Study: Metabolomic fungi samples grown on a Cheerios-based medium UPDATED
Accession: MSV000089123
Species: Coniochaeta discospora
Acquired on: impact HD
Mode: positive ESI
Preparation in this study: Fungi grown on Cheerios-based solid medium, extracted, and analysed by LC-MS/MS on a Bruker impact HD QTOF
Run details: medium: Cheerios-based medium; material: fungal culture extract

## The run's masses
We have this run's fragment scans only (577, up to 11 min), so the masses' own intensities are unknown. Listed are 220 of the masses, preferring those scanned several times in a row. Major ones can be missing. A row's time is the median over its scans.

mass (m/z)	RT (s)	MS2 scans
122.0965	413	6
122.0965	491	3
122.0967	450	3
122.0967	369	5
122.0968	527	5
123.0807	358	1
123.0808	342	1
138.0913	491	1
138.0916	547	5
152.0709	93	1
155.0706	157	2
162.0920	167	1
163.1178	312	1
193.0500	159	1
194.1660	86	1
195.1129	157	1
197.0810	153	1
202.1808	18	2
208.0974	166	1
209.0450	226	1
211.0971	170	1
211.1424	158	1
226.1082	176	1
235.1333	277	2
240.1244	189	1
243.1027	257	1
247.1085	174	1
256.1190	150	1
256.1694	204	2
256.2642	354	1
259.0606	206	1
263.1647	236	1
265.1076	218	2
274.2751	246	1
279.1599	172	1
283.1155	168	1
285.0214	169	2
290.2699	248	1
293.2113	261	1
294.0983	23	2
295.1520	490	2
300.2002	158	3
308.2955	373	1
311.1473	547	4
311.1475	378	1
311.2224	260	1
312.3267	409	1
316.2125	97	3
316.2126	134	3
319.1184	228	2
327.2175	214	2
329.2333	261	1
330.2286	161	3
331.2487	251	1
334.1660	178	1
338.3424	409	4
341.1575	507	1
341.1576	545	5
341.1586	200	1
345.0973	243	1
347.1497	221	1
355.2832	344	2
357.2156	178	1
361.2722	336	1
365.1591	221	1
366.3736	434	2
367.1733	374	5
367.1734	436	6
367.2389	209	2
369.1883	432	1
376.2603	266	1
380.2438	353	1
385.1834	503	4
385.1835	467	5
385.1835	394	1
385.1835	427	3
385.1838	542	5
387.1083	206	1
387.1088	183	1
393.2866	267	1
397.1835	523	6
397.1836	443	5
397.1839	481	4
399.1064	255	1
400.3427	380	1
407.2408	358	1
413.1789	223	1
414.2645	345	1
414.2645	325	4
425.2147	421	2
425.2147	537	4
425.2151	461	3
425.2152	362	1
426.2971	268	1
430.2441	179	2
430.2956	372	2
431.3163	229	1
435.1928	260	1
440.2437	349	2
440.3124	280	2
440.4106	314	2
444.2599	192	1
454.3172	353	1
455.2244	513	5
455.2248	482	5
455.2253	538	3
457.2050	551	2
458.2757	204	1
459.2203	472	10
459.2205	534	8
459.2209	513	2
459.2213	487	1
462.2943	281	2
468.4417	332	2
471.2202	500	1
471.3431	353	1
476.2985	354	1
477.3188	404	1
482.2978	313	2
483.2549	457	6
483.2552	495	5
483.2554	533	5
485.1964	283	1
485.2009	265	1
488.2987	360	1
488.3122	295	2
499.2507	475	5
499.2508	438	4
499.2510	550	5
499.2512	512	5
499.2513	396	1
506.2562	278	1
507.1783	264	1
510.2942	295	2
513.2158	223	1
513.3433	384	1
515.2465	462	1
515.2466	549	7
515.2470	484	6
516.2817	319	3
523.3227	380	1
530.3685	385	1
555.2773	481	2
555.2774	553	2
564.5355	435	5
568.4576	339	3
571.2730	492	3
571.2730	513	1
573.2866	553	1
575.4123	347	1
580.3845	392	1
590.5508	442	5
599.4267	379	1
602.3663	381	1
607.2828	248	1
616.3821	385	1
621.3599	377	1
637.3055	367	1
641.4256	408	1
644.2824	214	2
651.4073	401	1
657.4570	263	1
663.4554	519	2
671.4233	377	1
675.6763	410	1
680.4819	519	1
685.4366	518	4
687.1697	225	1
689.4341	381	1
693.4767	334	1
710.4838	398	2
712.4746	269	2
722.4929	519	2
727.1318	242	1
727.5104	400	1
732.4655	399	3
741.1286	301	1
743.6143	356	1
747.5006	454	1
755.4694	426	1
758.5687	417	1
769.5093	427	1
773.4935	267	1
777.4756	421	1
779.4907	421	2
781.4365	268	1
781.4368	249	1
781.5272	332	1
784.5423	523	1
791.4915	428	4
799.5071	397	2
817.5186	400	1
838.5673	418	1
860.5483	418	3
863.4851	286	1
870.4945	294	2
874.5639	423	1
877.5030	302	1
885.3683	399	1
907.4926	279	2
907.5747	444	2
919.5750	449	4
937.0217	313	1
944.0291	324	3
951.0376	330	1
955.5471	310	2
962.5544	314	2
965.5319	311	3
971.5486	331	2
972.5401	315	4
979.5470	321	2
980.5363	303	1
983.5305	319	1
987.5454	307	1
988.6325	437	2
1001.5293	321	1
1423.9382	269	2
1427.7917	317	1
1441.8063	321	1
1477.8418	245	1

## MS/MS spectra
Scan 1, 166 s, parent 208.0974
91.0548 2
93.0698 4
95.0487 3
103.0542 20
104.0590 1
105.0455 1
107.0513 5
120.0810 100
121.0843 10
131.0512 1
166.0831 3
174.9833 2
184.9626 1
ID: Neutral formula C11H13NO3 ([M+H]+); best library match N-acetylphenylalanine, SMILES CC(=O)NC(Cc1ccccc1)C(=O)O. Belongs to Organic acids and derivatives / Carboxylic acids and derivatives.
Annotated peaks:
- 120.0810 C8H10N+ phenylalanine immonium
- 103.0542 C8H7+
- 95.0487 C6H7O+
- 93.0698 C7H9+ from *Cc1ccccc1
- 91.0548 C7H7+ benzyl/tropylium

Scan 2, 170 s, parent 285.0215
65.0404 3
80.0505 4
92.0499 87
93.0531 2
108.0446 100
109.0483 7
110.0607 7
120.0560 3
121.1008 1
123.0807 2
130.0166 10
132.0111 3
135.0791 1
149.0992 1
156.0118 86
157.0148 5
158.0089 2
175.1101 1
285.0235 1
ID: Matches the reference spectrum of Sulfachloropyridazine. Formula C10H9ClN4O2S, ion [M+H]+, structure Nc1ccc(S(=O)(=O)Nc2ccc(Cl)nn2)cc1. (Benzene and substituted derivatives).
Annotated peaks:
- 285.0235 C10H10ClN4O2S+ (precursor)
- 156.0118 C6H6NO2S+ from *S(=O)(=O)c1ccc(N)cc1
- 130.0166 C4H5ClN3+ from *Nc1ccc(Cl)nn1
- 120.0560 C6H6N3+
- 110.0607 C6H8NO+
- 108.0446 C6H6NO+
- 92.0499 C6H6N+ from *c1ccc(N)cc1
- 80.0505 C5H6N+

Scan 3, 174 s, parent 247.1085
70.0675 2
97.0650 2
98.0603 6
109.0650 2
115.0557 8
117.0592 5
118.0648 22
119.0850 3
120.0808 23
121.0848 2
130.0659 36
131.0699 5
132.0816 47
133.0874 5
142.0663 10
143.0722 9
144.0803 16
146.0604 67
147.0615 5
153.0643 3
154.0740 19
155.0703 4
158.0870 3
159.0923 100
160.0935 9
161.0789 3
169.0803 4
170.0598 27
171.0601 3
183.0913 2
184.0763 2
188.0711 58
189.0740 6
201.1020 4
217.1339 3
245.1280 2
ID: C13H14N2O3, seen as [M+H]+. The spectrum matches N-Acetyltryptophan, CC(=O)NC(Cc1c[nH]c2ccccc12)C(=O)O (MSI level 2). Compound class: Organic acids and derivatives / Carboxylic acids and derivatives.
Annotated peaks:
- 201.1020 C12H13N2O+ loss of CH2O2
- 188.0711 C11H10NO2+ from *C(Cc1c[nH]c2ccccc12)C(=O)O
- 184.0763 C12H10NO+ loss of CH5NO2
- 183.0913 C12H11N2+ loss of CH2O2 + H2O
- 170.0598 C11H8NO+ loss of C2H7NO2
- 159.0923 C10H11N2+ tryptophan immonium
- 146.0604 C9H8NO+
- 144.0803 C10H10N+
- 142.0663 C10H8N+
- 132.0816 C9H10N+ from *Cc1c[nH]c2ccccc12
- 130.0659 C9H8N+ indolylmethyl (quinolinium)
- 118.0648 C8H8N+ from *c1c[nH]c2ccccc12
- 115.0557 C9H7+

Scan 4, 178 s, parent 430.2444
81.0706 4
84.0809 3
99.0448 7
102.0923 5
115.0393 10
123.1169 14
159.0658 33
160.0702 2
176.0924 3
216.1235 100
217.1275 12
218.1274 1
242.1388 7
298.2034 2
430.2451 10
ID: Likely COC(=O)CCC(=O)OCCN1C(C)(C)CC(OC(=O)CCC(=O)OC)CC1(C)C (C21H35NO8, [M+H]+). Estimated probability 0.78. Class: Carboxylic acids and derivatives.
Annotated peaks:
- 430.2451 C21H36NO8+ (precursor)
- 242.1388 C12H20NO4+
- 216.1235 C10H18NO4+
- 159.0658 C7H11O4+ from *CCOC(=O)CCC(=O)OC
- 123.1169 C9H15+
- 115.0393 C5H7O3+ from *C(=O)CCC(=O)OC
- 102.0923 C5H12NO+
- 99.0448 C5H7O2+
Ranked candidates for C21H35NO8 [M+H]+:
- COC(=O)CCC(=O)OCCN1C(C)(C)CC(OC(=O)CCC(=O)OC)CC1(C)C (0.78)
- something else (0.22)

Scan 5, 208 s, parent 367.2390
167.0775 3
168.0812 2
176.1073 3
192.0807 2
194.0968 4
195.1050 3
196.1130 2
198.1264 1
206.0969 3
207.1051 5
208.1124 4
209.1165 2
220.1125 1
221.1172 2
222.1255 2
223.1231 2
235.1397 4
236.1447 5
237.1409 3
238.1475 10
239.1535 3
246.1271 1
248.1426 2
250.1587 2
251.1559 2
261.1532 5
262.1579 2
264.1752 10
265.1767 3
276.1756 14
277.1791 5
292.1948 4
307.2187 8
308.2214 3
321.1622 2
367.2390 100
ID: C23H30N2O2, seen as [M+H]+. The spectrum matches Fumigaclavine C, C=CC(C)(C)c1[nH]c2cccc3c2c1CC1C3C(OC(C)=O)C(C)CN1C (MSI level 2). (Alkaloids and derivatives > Ergoline and derivatives).
Annotated peaks:
- 367.2390 C23H31N2O2+ (precursor)
- 307.2187 C21H27N2+ from *C1C(C)CN(C)C2Cc3c(C(C)(C)C=C)[nH]c4cccc(c34)C12
- 292.1948 C20H24N2+•
- 276.1756 C20H22N+ loss of C3H9NO2
- 264.1752 C19H22N+
- 261.1532 C19H19N+•
- 251.1559 C17H19N2+
- 250.1587 C18H20N+
- 248.1426 C18H18N+
- 238.1475 C16H18N2+•
- 237.1409 C16H17N2+
- 236.1447 C17H18N+
- 223.1231 C15H15N2+
- 208.1124 C15H14N+
- 207.1051 C15H13N+•
- 206.0969 C15H12N+
- 196.1130 C14H14N+
- 195.1050 C14H13N+•
- 194.0968 C14H12N+
- 192.0807 C14H10N+
- 168.0812 C12H10N+

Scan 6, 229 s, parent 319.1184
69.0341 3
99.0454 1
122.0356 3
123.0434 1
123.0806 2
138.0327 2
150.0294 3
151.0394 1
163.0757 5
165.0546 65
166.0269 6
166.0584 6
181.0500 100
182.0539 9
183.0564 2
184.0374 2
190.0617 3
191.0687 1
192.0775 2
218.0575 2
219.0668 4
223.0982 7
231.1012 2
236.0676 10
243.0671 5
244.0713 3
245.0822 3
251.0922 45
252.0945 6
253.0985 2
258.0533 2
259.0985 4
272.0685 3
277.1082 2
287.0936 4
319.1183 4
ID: Dechlorogriseofulvin, C17H18O6, [M+H]+, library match (level 2). SMILES COC1=CC(=O)CC(C)C12Oc1cc(OC)cc(OC)c1C2=O. (Organoheterocyclic compounds > Benzofurans).
Annotated peaks:
- 319.1183 C17H19O6+ (precursor)
- 287.0936 C16H15O5+ loss of CH4O
- 277.1082 C15H17O5+ loss of C2H2O
- 259.0985 C15H15O4+ loss of C2H4O2
- 251.0922 C13H15O5+ loss of C4H4O
- 245.0822 C14H13O4+ loss of C3H6O2
- 243.0671 C14H11O4+ loss of C3H8O2
- 231.1012 C14H15O3+ loss of C3H4O3
- 223.0982 C12H15O4+ loss of C5H4O2
- 219.0668 C12H11O4+
- 181.0500 C9H9O4+
- 165.0546 C9H9O3+
- 163.0757 C10H11O2+
- 151.0394 C8H7O3+

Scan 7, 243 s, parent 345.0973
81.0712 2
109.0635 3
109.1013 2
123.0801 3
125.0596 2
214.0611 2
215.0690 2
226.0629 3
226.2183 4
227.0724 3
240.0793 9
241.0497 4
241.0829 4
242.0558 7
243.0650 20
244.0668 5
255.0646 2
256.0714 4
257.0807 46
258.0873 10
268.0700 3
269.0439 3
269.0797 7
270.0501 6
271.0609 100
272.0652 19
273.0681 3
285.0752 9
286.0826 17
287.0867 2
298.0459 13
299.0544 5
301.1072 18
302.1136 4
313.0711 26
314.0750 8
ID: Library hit: Trypacidin; C18H16O7; [M+H]+; COC(=O)C1=CC(=O)C=C(OC)C12Oc1cc(C)cc(OC)c1C2=O. Belongs to Organoheterocyclic compounds / Benzofurans.
Annotated peaks:
- 313.0711 C17H13O6+ loss of CH4O
- 301.1072 C17H17O5+ loss of CO2
- 298.0459 C16H10O6+•
- 286.0826 C16H14O5+•
- 285.0752 C16H13O5+ from *C1=CC(=O)C=C(OC)C12Oc1cc(C)cc(OC)c1C2=O
- 271.0609 C15H11O5+ loss of C3H6O2
- 269.0797 C16H13O4+ loss of C2H4O3
- 269.0439 C15H9O5+ loss of C3H8O2
- 257.0807 C15H13O4+ loss of C3H4O3
- 255.0646 C15H11O4+ loss of C3H6O3
- 243.0650 C14H11O4+
- 241.0497 C14H9O4+
- 227.0724 C14H11O3+

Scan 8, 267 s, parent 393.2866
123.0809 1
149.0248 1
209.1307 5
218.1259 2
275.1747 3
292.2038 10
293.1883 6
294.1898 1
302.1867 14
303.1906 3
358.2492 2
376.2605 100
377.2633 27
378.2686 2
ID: [M+NH4]+ of C21H33N3O3; best candidate, uncertain: CC(C)(C)C(=O)Nc1cc(NC(=O)C(C)(C)C)cc(NC(=O)C(C)(C)C)c1. Estimated probability 0.67. Class: Benzene and substituted derivatives.
Annotated peaks:
- 376.2605 C21H34N3O3+ loss of NH3
- 302.1867 C19H26O3+•
- 293.1883 C16H25N2O3+
- 292.2038 C16H26N3O2+
Ranked candidates for C21H33N3O3 [M+NH4]+:
- CC(C)(C)C(=O)Nc1cc(NC(=O)C(C)(C)C)cc(NC(=O)C(C)(C)C)c1 (0.67)
- N-[3,5-bis(2-methylbutanoylamino)phenyl]-2-methylbutanamide, CCC(C)C(=O)Nc1cc(NC(=O)C(C)CC)cc(NC(=O)C(C)CC)c1 (0.05)
- something else (0.28)

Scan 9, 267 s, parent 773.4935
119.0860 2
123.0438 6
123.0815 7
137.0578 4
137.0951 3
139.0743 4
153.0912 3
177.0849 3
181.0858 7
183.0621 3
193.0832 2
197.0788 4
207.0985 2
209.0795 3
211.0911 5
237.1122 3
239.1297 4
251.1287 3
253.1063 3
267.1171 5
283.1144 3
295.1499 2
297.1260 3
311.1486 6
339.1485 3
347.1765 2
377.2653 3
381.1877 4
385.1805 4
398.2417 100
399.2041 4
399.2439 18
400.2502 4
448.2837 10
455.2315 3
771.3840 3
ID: Comes out with scan 8, and the two masses fit one molecule, C21H33N3O3, as [M+NH4]+ there and [2M+Na]+ here. [2M+Na]+ of C21H33N3O3; best candidate, uncertain: CC(C)(C)C(=O)Nc1cc(NC(=O)C(C)(C)C)cc(NC(=O)C(C)(C)C)c1. Estimated probability 0.59. Class: Benzene and substituted derivatives. This ion alone may not settle the call.
Annotated peaks:
- 181.0858 C10H13O3+

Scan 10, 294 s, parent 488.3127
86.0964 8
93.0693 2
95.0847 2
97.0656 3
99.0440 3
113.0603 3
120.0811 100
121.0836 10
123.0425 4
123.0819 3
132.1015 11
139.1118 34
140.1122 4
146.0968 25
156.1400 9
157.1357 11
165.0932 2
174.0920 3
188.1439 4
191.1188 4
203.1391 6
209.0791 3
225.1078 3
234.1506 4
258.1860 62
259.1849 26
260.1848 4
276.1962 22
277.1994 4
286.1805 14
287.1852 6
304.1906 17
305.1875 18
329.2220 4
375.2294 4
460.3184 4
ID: [M+H]+ of C27H41N3O5; a weak lead is Beauveriolide III, CCCCC(C)C1CC(O)=NC(Cc2ccccc2)C(O)=NC(C)C(O)=NC(C(C)CC)C(=O)O1 or something close to it. Estimated probability 0.51.
Annotated peaks:
- 460.3184 C26H42N3O4+ loss of CO
- 305.1875 C17H25N2O3+
- 304.1906 C18H26NO3+
- 286.1805 C18H24NO2+
- 276.1962 C17H26NO2+
- 258.1860 C17H24NO+
- 234.1506 C14H20NO2+
- 203.1391 C9H19N2O3+
- 146.0968 C10H12N+
- 139.1118 C9H15O+
- 132.1015 C6H14NO2+
- 120.0811 C8H10N+
- 86.0964 C5H12N+
Ranked candidates for C27H41N3O5 [M+H]+:
- Beauveriolide III, CCCCC(C)C1CC(O)=NC(Cc2ccccc2)C(O)=NC(C)C(O)=NC(C(C)CC)C(=O)O1 (0.23)
- Beauverolide I, CCCCC(C)C1CC(=O)NC(Cc2ccccc2)C(=O)NC(C)C(=O)NC(CC(C)C)C(=O)O1 (0.13)
- something else (0.64)

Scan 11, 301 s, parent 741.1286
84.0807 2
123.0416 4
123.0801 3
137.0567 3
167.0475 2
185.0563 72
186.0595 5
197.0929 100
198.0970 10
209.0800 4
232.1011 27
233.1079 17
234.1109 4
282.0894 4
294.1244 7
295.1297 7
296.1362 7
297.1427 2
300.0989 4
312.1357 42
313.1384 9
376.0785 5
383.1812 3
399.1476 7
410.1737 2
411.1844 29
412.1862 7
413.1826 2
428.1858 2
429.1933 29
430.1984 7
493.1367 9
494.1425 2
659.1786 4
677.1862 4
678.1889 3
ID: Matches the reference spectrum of Preussiadin A 130040. Formula C32H32N6O7S4, ion [M+H]+, structure CC(C)C12C(=O)N3C4Nc5ccccc5C4(C45c6ccccc6NC4N4C(=O)C6(CO)N(C)C(=O)C4(C5O)S6=S)C(O)C3(C(=O)N1C)S2=S. The spectrum does not separate it from Leptosin C (CC(C)C12SSC3(C(=O)N1C)C(O)C1(C45c6ccccc6NC4N4C(=O)C6(CO)SSC4(C(=O)N6C)C5O)c4ccccc4NC1N3C2=O). Compound class: Indoles and derivatives.

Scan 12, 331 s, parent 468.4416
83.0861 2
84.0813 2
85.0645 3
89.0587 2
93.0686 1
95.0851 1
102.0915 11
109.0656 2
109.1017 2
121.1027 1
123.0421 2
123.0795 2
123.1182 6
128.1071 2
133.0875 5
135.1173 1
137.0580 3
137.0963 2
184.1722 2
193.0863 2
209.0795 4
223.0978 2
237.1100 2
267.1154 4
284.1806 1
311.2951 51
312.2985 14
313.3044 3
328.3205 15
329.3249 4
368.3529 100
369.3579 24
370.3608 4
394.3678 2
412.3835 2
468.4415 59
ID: [M+H]+ of C29H57NO3; a weak lead is CCCCCCCCCCCCCCCCCC(=O)OCCN1C(C)(C)CC(O)CC1(C)C or something close to it. Estimated probability 0.61. Class: Fatty Acyls.
Annotated peaks:
- 468.4415 C29H58NO3+ (precursor)
- 368.3529 C23H46NO2+
- 328.3205 C20H42NO2+
- 311.2951 C20H39O2+
- 123.1182 C9H15+
- 102.0915 C5H12NO+

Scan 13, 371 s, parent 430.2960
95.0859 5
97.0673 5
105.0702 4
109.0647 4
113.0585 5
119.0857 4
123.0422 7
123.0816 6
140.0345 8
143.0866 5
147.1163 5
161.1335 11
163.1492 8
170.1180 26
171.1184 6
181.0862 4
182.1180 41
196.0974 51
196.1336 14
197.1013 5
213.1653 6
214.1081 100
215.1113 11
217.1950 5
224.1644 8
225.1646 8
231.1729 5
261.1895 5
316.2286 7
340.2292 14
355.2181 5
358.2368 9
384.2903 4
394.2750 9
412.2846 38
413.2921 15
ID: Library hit: CCC(C)c1c(O)c(C(=O)C2C3C(C)CC(C)CC3C=CC2C2(C)OC2C)c(O)n1C; C26H39NO4; [M+H]+.
Annotated peaks:
- 413.2921 C26H39NO3+•
- 412.2846 C26H38NO3+ loss of H2O
- 394.2750 C26H36NO2+ loss of 2 H2O
- 384.2903 C25H38NO2+ loss of CH2O2
- 358.2368 C22H32NO3+ from *C1C=CC2CC(C)CC(C)C2C1C(=O)c1c(O)c(C(C)CC)n(C)c1O
- 340.2292 C22H30NO2+ loss of C4H10O2
- 316.2286 C20H30NO2+
- 225.1646 C17H21+
- 224.1644 C13H22NO2+
- 217.1950 C16H25+
- 214.1081 C10H16NO4+
- 213.1653 C16H21+
- 196.1336 C11H18NO2+
- 196.0974 C10H14NO3+ from *C(=O)c1c(O)c(C(C)CC)n(C)c1O
- 182.1180 C10H16NO2+
- 170.1180 C9H16NO2+ from *c1c(O)c(C(C)CC)n(C)c1O
- 163.1492 C12H19+
- 161.1335 C12H17+
- 147.1163 C11H15+
- 143.0866 C11H11+
- 140.0345 C6H6NO3+
- 119.0857 C9H11+
- 105.0702 C8H9+

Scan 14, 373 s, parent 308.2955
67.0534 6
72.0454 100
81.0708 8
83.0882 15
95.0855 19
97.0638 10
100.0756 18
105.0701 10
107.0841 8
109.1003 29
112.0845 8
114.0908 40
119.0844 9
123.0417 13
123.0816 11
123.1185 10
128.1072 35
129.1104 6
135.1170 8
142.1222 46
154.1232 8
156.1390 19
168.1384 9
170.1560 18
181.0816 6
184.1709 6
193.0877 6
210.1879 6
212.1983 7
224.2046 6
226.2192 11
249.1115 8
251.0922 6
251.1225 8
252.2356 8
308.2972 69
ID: A weak lead: FA 18:2 amide of dimethylamine, C20H37NO, [M+H]+. Estimated probability 0.53.
Annotated peaks:
- 308.2972 C20H38NO+ (precursor)
- 184.1709 C11H22NO+
- 168.1384 C10H18NO+
- 156.1390 C9H18NO+
- 154.1232 C9H16NO+
- 142.1222 C8H16NO+
- 135.1170 C10H15+
- 128.1072 C7H14NO+
- 114.0908 C6H12NO+
- 109.1003 C8H13+
- 105.0701 C8H9+
- 100.0756 C5H10NO+
- 97.0638 C6H9O+
- 95.0855 C7H11+
- 81.0708 C6H9+
- 72.0454 C3H6NO+
- 67.0534 C5H7+

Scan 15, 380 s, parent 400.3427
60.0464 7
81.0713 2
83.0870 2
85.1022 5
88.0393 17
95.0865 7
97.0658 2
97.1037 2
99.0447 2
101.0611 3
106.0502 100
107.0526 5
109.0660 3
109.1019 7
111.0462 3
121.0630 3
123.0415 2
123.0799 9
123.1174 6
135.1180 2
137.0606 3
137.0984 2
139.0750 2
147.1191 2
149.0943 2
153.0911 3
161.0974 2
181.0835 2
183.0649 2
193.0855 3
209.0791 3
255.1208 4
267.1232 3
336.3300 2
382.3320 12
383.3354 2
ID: C23H45NO4, [M+H]+: CCCCCCCCCCCCCCCCCCCC(=O)NC(CO)C(=O)O or an isomer (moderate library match). Branching and double-bond position are not determined by this spectrum.
Annotated peaks:
- 382.3320 C23H44NO3+ loss of H2O
- 123.1174 C9H15+
- 109.1019 C8H13+
- 106.0502 C3H8NO3+
- 95.0865 C7H11+
- 88.0393 C3H6NO2+
- 85.1022 C6H13+
- 81.0713 C6H9+

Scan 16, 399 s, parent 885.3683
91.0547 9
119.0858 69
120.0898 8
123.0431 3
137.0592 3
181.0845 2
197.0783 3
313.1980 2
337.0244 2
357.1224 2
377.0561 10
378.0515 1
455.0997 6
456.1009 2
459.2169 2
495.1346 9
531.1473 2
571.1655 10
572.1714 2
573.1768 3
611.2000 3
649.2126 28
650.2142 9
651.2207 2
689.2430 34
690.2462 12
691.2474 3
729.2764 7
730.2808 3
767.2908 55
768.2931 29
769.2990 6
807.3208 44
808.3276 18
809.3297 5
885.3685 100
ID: [M+H]+ of C53H58O8P2; best candidate, uncertain: CC(C)(c1ccccc1)c1ccc(OP2(=O)OCC3(CO2)COP(=O)(Oc2ccc(C(C)(C)c4ccccc4)cc2C(C)(C)c2ccccc2)OC3)c(C(C)(C)c2ccccc2)c1. Estimated probability 0.55.
Annotated peaks:
- 885.3685 C53H59O8P2+ (precursor)
- 808.3276 C47H54O8P2+•
- 807.3208 C47H53O8P2+ loss of C6H6
- 768.2931 C51H46O3P2+•
- 729.2764 C41H47O8P2+
- 573.1768 C36H31O3P2+
- 119.0858 C9H11+
- 91.0547 C7H7+
Ranked candidates for C53H58O8P2 [M+H]+:
- CC(C)(c1ccccc1)c1ccc(OP2(=O)OCC3(CO2)COP(=O)(Oc2ccc(C(C)(C)c4ccccc4)cc2C(C)(C)c2ccccc2)OC3)c(C(C)(C)c2ccccc2)c1 (0.55)
- something else (0.45)

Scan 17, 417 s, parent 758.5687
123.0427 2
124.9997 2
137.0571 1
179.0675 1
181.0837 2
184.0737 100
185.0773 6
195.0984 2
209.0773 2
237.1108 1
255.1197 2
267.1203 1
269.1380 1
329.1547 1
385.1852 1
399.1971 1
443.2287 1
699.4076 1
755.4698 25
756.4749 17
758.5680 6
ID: PC 34:2, C42H80NO8P, [M+H]+; phosphatidylcholine by its class-specific fragments.
Annotated peaks:
- 758.5680 C42H81NO8P+ (precursor)
- 184.0737 C5H15NO4P+

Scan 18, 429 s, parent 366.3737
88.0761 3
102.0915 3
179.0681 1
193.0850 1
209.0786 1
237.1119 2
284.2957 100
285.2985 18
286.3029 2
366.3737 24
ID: [M+H]+ of C24H47NO; probably N-cyclohexyloctadecanamide, CCCCCCCCCCCCCCCCCC(=O)NC1CCCCC1 or a near isomer. Estimated probability 0.78. Class: Fatty Acyls.
Annotated peaks:
- 366.3737 C24H48NO+ (precursor)
- 284.2957 C18H38NO+ loss of C6H10

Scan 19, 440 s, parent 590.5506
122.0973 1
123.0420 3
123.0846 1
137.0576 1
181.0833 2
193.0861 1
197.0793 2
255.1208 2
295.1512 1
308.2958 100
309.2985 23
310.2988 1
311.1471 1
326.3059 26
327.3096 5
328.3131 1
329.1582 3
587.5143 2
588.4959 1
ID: [M+H]+ of C38H71NO3; a weak lead is 2-[(9Z)-octadecenoylamino]ethyl (9Z)-octadecenoate, CCCCCCCCC=CCCCCCCCC(=O)NCCOC(=O)CCCCCCCC=CCCCCCCCC or something close to it. Estimated probability 0.60. Class: Fatty Acyls.
Annotated peaks:
- 326.3059 C20H40NO2+
- 308.2958 C20H38NO+

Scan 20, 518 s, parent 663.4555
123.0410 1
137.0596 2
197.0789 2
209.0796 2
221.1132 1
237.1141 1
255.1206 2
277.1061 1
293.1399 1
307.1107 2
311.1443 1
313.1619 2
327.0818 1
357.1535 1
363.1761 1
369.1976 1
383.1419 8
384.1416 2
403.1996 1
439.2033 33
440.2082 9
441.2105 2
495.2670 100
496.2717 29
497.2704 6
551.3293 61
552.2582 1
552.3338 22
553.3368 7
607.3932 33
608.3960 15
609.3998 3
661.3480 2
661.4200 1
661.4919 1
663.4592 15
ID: [M+H]+ of Tris(2,4-di-tert-butylphenyl)phosphate (C42H63O4P); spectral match. CC(C)(C)c1ccc(OP(=O)(Oc2ccc(C(C)(C)C)cc2C(C)(C)C)Oc2ccc(C(C)(C)C)cc2C(C)(C)C)c(C(C)(C)C)c1. Belongs to Organic acids and derivatives / Organic phosphoric acids and derivatives.
Annotated peaks:
- 663.4592 C42H64O4P+ (precursor)
- 607.3932 C38H56O4P+ loss of C4H8
- 551.3293 C34H48O4P+
- 495.2670 C30H40O4P+
- 439.2033 C26H32O4P+
- 383.1419 C22H24O4P+

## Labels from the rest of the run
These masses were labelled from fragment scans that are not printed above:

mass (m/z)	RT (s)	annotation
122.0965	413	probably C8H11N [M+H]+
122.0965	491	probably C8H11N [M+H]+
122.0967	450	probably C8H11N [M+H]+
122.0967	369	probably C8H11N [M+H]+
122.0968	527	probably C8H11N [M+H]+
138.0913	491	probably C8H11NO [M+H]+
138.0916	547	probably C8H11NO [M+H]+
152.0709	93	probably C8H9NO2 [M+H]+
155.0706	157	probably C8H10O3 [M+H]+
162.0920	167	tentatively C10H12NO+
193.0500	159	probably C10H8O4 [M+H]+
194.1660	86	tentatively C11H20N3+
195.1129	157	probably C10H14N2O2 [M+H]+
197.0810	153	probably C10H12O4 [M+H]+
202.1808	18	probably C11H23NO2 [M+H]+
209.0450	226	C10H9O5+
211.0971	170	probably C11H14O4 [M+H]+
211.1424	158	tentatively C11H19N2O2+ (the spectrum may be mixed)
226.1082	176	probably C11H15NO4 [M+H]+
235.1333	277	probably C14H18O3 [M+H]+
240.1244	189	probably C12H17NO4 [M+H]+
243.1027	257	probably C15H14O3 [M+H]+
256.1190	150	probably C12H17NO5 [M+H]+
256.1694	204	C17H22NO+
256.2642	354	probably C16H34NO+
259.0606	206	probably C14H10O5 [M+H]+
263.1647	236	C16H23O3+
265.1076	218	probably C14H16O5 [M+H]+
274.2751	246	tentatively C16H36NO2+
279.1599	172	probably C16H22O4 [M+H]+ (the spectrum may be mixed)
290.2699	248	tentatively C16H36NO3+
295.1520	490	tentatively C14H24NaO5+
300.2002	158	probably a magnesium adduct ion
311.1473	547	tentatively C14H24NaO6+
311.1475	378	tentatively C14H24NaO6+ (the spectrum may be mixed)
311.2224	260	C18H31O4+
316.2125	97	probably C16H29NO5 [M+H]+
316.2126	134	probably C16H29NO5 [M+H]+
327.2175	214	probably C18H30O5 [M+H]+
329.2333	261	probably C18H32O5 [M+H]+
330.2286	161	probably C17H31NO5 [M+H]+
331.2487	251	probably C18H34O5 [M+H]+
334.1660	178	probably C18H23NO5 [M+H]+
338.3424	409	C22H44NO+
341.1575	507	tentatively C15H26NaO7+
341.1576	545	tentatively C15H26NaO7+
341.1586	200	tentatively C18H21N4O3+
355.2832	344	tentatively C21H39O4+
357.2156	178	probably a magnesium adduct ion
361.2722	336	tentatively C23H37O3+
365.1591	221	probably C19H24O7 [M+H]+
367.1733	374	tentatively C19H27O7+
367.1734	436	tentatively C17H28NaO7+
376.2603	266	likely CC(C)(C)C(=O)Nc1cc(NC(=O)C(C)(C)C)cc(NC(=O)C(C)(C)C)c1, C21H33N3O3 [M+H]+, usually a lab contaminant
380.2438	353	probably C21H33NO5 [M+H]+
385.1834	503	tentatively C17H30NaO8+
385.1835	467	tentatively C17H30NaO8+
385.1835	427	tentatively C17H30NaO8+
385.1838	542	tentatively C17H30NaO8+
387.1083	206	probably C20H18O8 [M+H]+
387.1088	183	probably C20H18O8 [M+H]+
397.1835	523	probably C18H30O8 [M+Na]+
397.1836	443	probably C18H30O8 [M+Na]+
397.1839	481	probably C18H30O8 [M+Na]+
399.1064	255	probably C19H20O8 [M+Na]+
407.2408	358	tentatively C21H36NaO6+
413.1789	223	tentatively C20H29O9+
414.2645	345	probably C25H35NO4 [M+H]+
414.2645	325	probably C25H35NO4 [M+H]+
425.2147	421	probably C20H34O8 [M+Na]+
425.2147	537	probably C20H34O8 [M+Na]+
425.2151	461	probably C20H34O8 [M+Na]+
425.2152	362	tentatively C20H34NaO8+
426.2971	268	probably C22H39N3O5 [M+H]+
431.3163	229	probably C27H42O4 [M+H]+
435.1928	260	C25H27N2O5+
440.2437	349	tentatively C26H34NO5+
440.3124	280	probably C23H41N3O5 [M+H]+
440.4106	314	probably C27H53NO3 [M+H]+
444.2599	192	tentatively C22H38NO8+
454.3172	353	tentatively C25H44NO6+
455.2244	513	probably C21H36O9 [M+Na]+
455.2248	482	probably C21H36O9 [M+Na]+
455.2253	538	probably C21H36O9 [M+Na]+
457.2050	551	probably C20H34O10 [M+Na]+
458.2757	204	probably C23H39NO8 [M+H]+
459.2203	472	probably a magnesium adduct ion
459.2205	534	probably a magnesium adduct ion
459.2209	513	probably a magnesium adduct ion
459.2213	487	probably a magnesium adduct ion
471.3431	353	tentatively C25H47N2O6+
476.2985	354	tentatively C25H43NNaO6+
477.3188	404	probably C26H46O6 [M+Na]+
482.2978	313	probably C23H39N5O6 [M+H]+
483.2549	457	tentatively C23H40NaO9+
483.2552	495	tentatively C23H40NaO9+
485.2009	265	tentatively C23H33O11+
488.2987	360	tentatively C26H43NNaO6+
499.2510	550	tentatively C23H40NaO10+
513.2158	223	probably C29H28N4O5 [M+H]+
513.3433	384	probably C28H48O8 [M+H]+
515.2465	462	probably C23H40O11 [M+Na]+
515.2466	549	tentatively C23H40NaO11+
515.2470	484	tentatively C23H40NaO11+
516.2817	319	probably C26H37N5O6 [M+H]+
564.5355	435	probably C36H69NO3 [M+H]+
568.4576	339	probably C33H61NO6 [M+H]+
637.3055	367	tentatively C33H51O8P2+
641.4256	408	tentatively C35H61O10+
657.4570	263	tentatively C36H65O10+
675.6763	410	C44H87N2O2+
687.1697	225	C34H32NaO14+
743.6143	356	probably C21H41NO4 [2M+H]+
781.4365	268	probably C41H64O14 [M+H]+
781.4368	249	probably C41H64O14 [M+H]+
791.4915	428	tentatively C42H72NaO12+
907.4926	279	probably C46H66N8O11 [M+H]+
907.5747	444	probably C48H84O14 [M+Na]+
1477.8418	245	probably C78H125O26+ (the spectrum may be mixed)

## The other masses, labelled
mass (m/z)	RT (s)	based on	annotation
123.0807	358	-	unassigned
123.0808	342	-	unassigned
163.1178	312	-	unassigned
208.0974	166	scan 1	putatively N-acetylphenylalanine, C11H13NO3 [M+H]+
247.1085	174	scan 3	putatively N-Acetyltryptophan, C13H14N2O3 [M+H]+
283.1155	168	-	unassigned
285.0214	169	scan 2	putatively Sulfachloropyridazine, C10H9ClN4O2S [M+H]+, often an added standard
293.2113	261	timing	probably [M+H-2H2O]+ of the molecule that gives 329.2333 (C18H32O5)
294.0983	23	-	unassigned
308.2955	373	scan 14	tentatively FA 18:2 amide of dimethylamine, C20H37NO [M+H]+
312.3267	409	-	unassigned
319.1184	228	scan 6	putatively Dechlorogriseofulvin, C17H18O6 [M+H]+
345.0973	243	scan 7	putatively Trypacidin, C18H16O7 [M+H]+
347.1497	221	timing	probably [M+H-H2O]+ of the molecule that gives 365.1591 (C19H24O7)
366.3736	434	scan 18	likely N-cyclohexyloctadecanamide or an isomer, C24H47NO [M+H]+, usually a lab contaminant
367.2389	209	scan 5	putatively Fumigaclavine C, C23H30N2O2 [M+H]+
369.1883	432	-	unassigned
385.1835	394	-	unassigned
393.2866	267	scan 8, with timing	probably [M+NH4]+ of the molecule that gives 376.2603 (C21H33N3O3), usually a lab contaminant
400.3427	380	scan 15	tentatively CCCCCCCCCCCCCCCCCCCC(=O)NC(CO)C(=O)O or an isomer, C23H45NO4 [M+H]+
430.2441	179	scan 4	likely COC(=O)CCC(=O)OCCN1C(C)(C)CC(OC(=O)CCC(=O)OC)CC1(C)C, C21H35NO8 [M+H]+, usually a lab contaminant
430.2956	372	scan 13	putatively CCC(C)c1c(O)c(C(=O)C2C3C(C)CC(C)CC3C=CC2C2(C)OC2C)c(O)n1C, C26H39NO4 [M+H]+
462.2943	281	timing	probably [M+Na]+ of the molecule that gives 440.3124 (C23H41N3O5)
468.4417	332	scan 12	tentatively CCCCCCCCCCCCCCCCCC(=O)OCCN1C(C)(C)CC(O)CC1(C)C or an isomer, C29H57NO3 [M+H]+, usually a lab contaminant
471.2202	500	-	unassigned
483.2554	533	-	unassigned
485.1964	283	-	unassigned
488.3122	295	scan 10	tentatively Beauveriolide III or an isomer, C27H41N3O5 [M+H]+
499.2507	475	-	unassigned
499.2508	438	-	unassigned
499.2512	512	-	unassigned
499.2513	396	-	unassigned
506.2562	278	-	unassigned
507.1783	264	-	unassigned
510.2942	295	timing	probably [M+Na]+ of the molecule that gives 488.3122 (tentatively Beauveriolide III or an isomer)
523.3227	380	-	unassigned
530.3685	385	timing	probably [M+NH4]+ of the molecule that gives 513.3433 (C28H48O8)
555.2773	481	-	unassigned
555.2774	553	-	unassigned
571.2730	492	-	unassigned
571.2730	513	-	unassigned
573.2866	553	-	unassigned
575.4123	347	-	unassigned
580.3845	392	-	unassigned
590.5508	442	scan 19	tentatively 2-[(9Z)-octadecenoylamino]ethyl (9Z)-octadecenoate or an isomer, C38H71NO3 [M+H]+
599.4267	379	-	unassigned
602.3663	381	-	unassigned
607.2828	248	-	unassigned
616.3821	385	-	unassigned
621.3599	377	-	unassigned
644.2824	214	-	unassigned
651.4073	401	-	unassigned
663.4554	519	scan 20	putatively Tris(2,4-di-tert-butylphenyl)phosphate, C42H63O4P [M+H]+, usually a lab contaminant
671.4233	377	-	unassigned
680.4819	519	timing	probably [M+NH4]+ of the molecule that gives 663.4554 (putatively Tris(2,4-di-tert-butylphenyl)phosphate), usually a lab contaminant
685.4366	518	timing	probably [M+Na]+ of the molecule that gives 663.4554 (putatively Tris(2,4-di-tert-butylphenyl)phosphate), usually a lab contaminant
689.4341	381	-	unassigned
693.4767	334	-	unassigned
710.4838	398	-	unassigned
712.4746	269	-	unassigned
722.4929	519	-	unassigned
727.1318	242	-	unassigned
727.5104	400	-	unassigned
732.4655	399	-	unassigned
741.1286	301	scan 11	putatively Preussiadin A 130040 or an isomer, C32H32N6O7S4 [M+H]+
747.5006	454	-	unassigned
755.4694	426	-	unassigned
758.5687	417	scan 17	PC 34:2, C42H80NO8P [M+H]+
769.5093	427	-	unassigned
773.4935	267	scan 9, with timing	probably [2M+Na]+ of the molecule that gives 376.2603 (C21H33N3O3), usually a lab contaminant
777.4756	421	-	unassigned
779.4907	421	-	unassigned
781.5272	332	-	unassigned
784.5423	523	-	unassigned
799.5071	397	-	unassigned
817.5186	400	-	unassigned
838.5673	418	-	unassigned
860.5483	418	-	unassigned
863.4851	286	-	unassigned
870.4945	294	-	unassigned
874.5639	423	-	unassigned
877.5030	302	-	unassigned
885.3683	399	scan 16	tentatively CC(C)(c1ccccc1)c1ccc(OP2(=O)OCC3(CO2)COP(=O)(Oc2ccc(C(C)(C)c4ccccc4)cc2C(C)(C)c2ccccc2)OC3)c(C(C)(C)c2ccccc2)c1, C53H58O8P2 [M+H]+, usually a lab contaminant
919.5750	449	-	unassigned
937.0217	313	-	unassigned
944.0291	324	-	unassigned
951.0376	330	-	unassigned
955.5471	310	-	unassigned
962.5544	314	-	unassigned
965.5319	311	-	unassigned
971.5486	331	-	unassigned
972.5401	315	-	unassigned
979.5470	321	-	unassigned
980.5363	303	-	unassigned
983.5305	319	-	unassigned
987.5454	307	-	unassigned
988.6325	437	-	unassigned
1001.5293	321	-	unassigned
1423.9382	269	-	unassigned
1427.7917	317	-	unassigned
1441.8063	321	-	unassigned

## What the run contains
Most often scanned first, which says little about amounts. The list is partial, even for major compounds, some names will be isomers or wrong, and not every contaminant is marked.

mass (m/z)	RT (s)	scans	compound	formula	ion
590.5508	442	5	tentatively 2-[(9Z)-octadecenoylamino]ethyl (9Z)-octadecenoate or an isomer	C38H71NO3	[M+H]+
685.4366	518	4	putatively Tris(2,4-di-tert-butylphenyl)phosphate, usually a lab contaminant	C42H63O4P	probably [M+Na]+
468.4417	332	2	tentatively CCCCCCCCCCCCCCCCCC(=O)OCCN1C(C)(C)CC(O)CC1(C)C or an isomer, usually a lab contaminant	C29H57NO3	[M+H]+
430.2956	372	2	putatively CCC(C)c1c(O)c(C(=O)C2C3C(C)CC(C)CC3C=CC2C2(C)OC2C)c(O)n1C	C26H39NO4	[M+H]+
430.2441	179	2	likely COC(=O)CCC(=O)OCCN1C(C)(C)CC(OC(=O)CCC(=O)OC)CC1(C)C, usually a lab contaminant	C21H35NO8	[M+H]+
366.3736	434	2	likely N-cyclohexyloctadecanamide or an isomer, usually a lab contaminant	C24H47NO	[M+H]+
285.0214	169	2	putatively Sulfachloropyridazine, often an added standard	C10H9ClN4O2S	[M+H]+
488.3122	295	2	tentatively Beauveriolide III or an isomer	C27H41N3O5	[M+H]+
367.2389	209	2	putatively Fumigaclavine C	C23H30N2O2	[M+H]+
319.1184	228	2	putatively Dechlorogriseofulvin	C17H18O6	[M+H]+
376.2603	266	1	likely CC(C)(C)C(=O)Nc1cc(NC(=O)C(C)(C)C)cc(NC(=O)C(C)(C)C)c1, usually a lab contaminant	C21H33N3O3	[M+H]+
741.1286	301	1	putatively Preussiadin A 130040 or an isomer	C32H32N6O7S4	[M+H]+
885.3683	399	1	tentatively CC(C)(c1ccccc1)c1ccc(OP2(=O)OCC3(CO2)COP(=O)(Oc2ccc(C(C)(C)c4ccccc4)cc2C(C)(C)c2ccccc2)OC3)c(C(C)(C)c2ccccc2)c1, usually a lab contaminant	C53H58O8P2	[M+H]+
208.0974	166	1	putatively N-acetylphenylalanine	C11H13NO3	[M+H]+
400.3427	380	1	tentatively CCCCCCCCCCCCCCCCCCCC(=O)NC(CO)C(=O)O or an isomer	C23H45NO4	[M+H]+
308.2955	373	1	tentatively FA 18:2 amide of dimethylamine	C20H37NO	[M+H]+
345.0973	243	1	putatively Trypacidin	C18H16O7	[M+H]+
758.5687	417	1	PC 34:2	C42H80NO8P	[M+H]+
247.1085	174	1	putatively N-Acetyltryptophan	C13H14N2O3	[M+H]+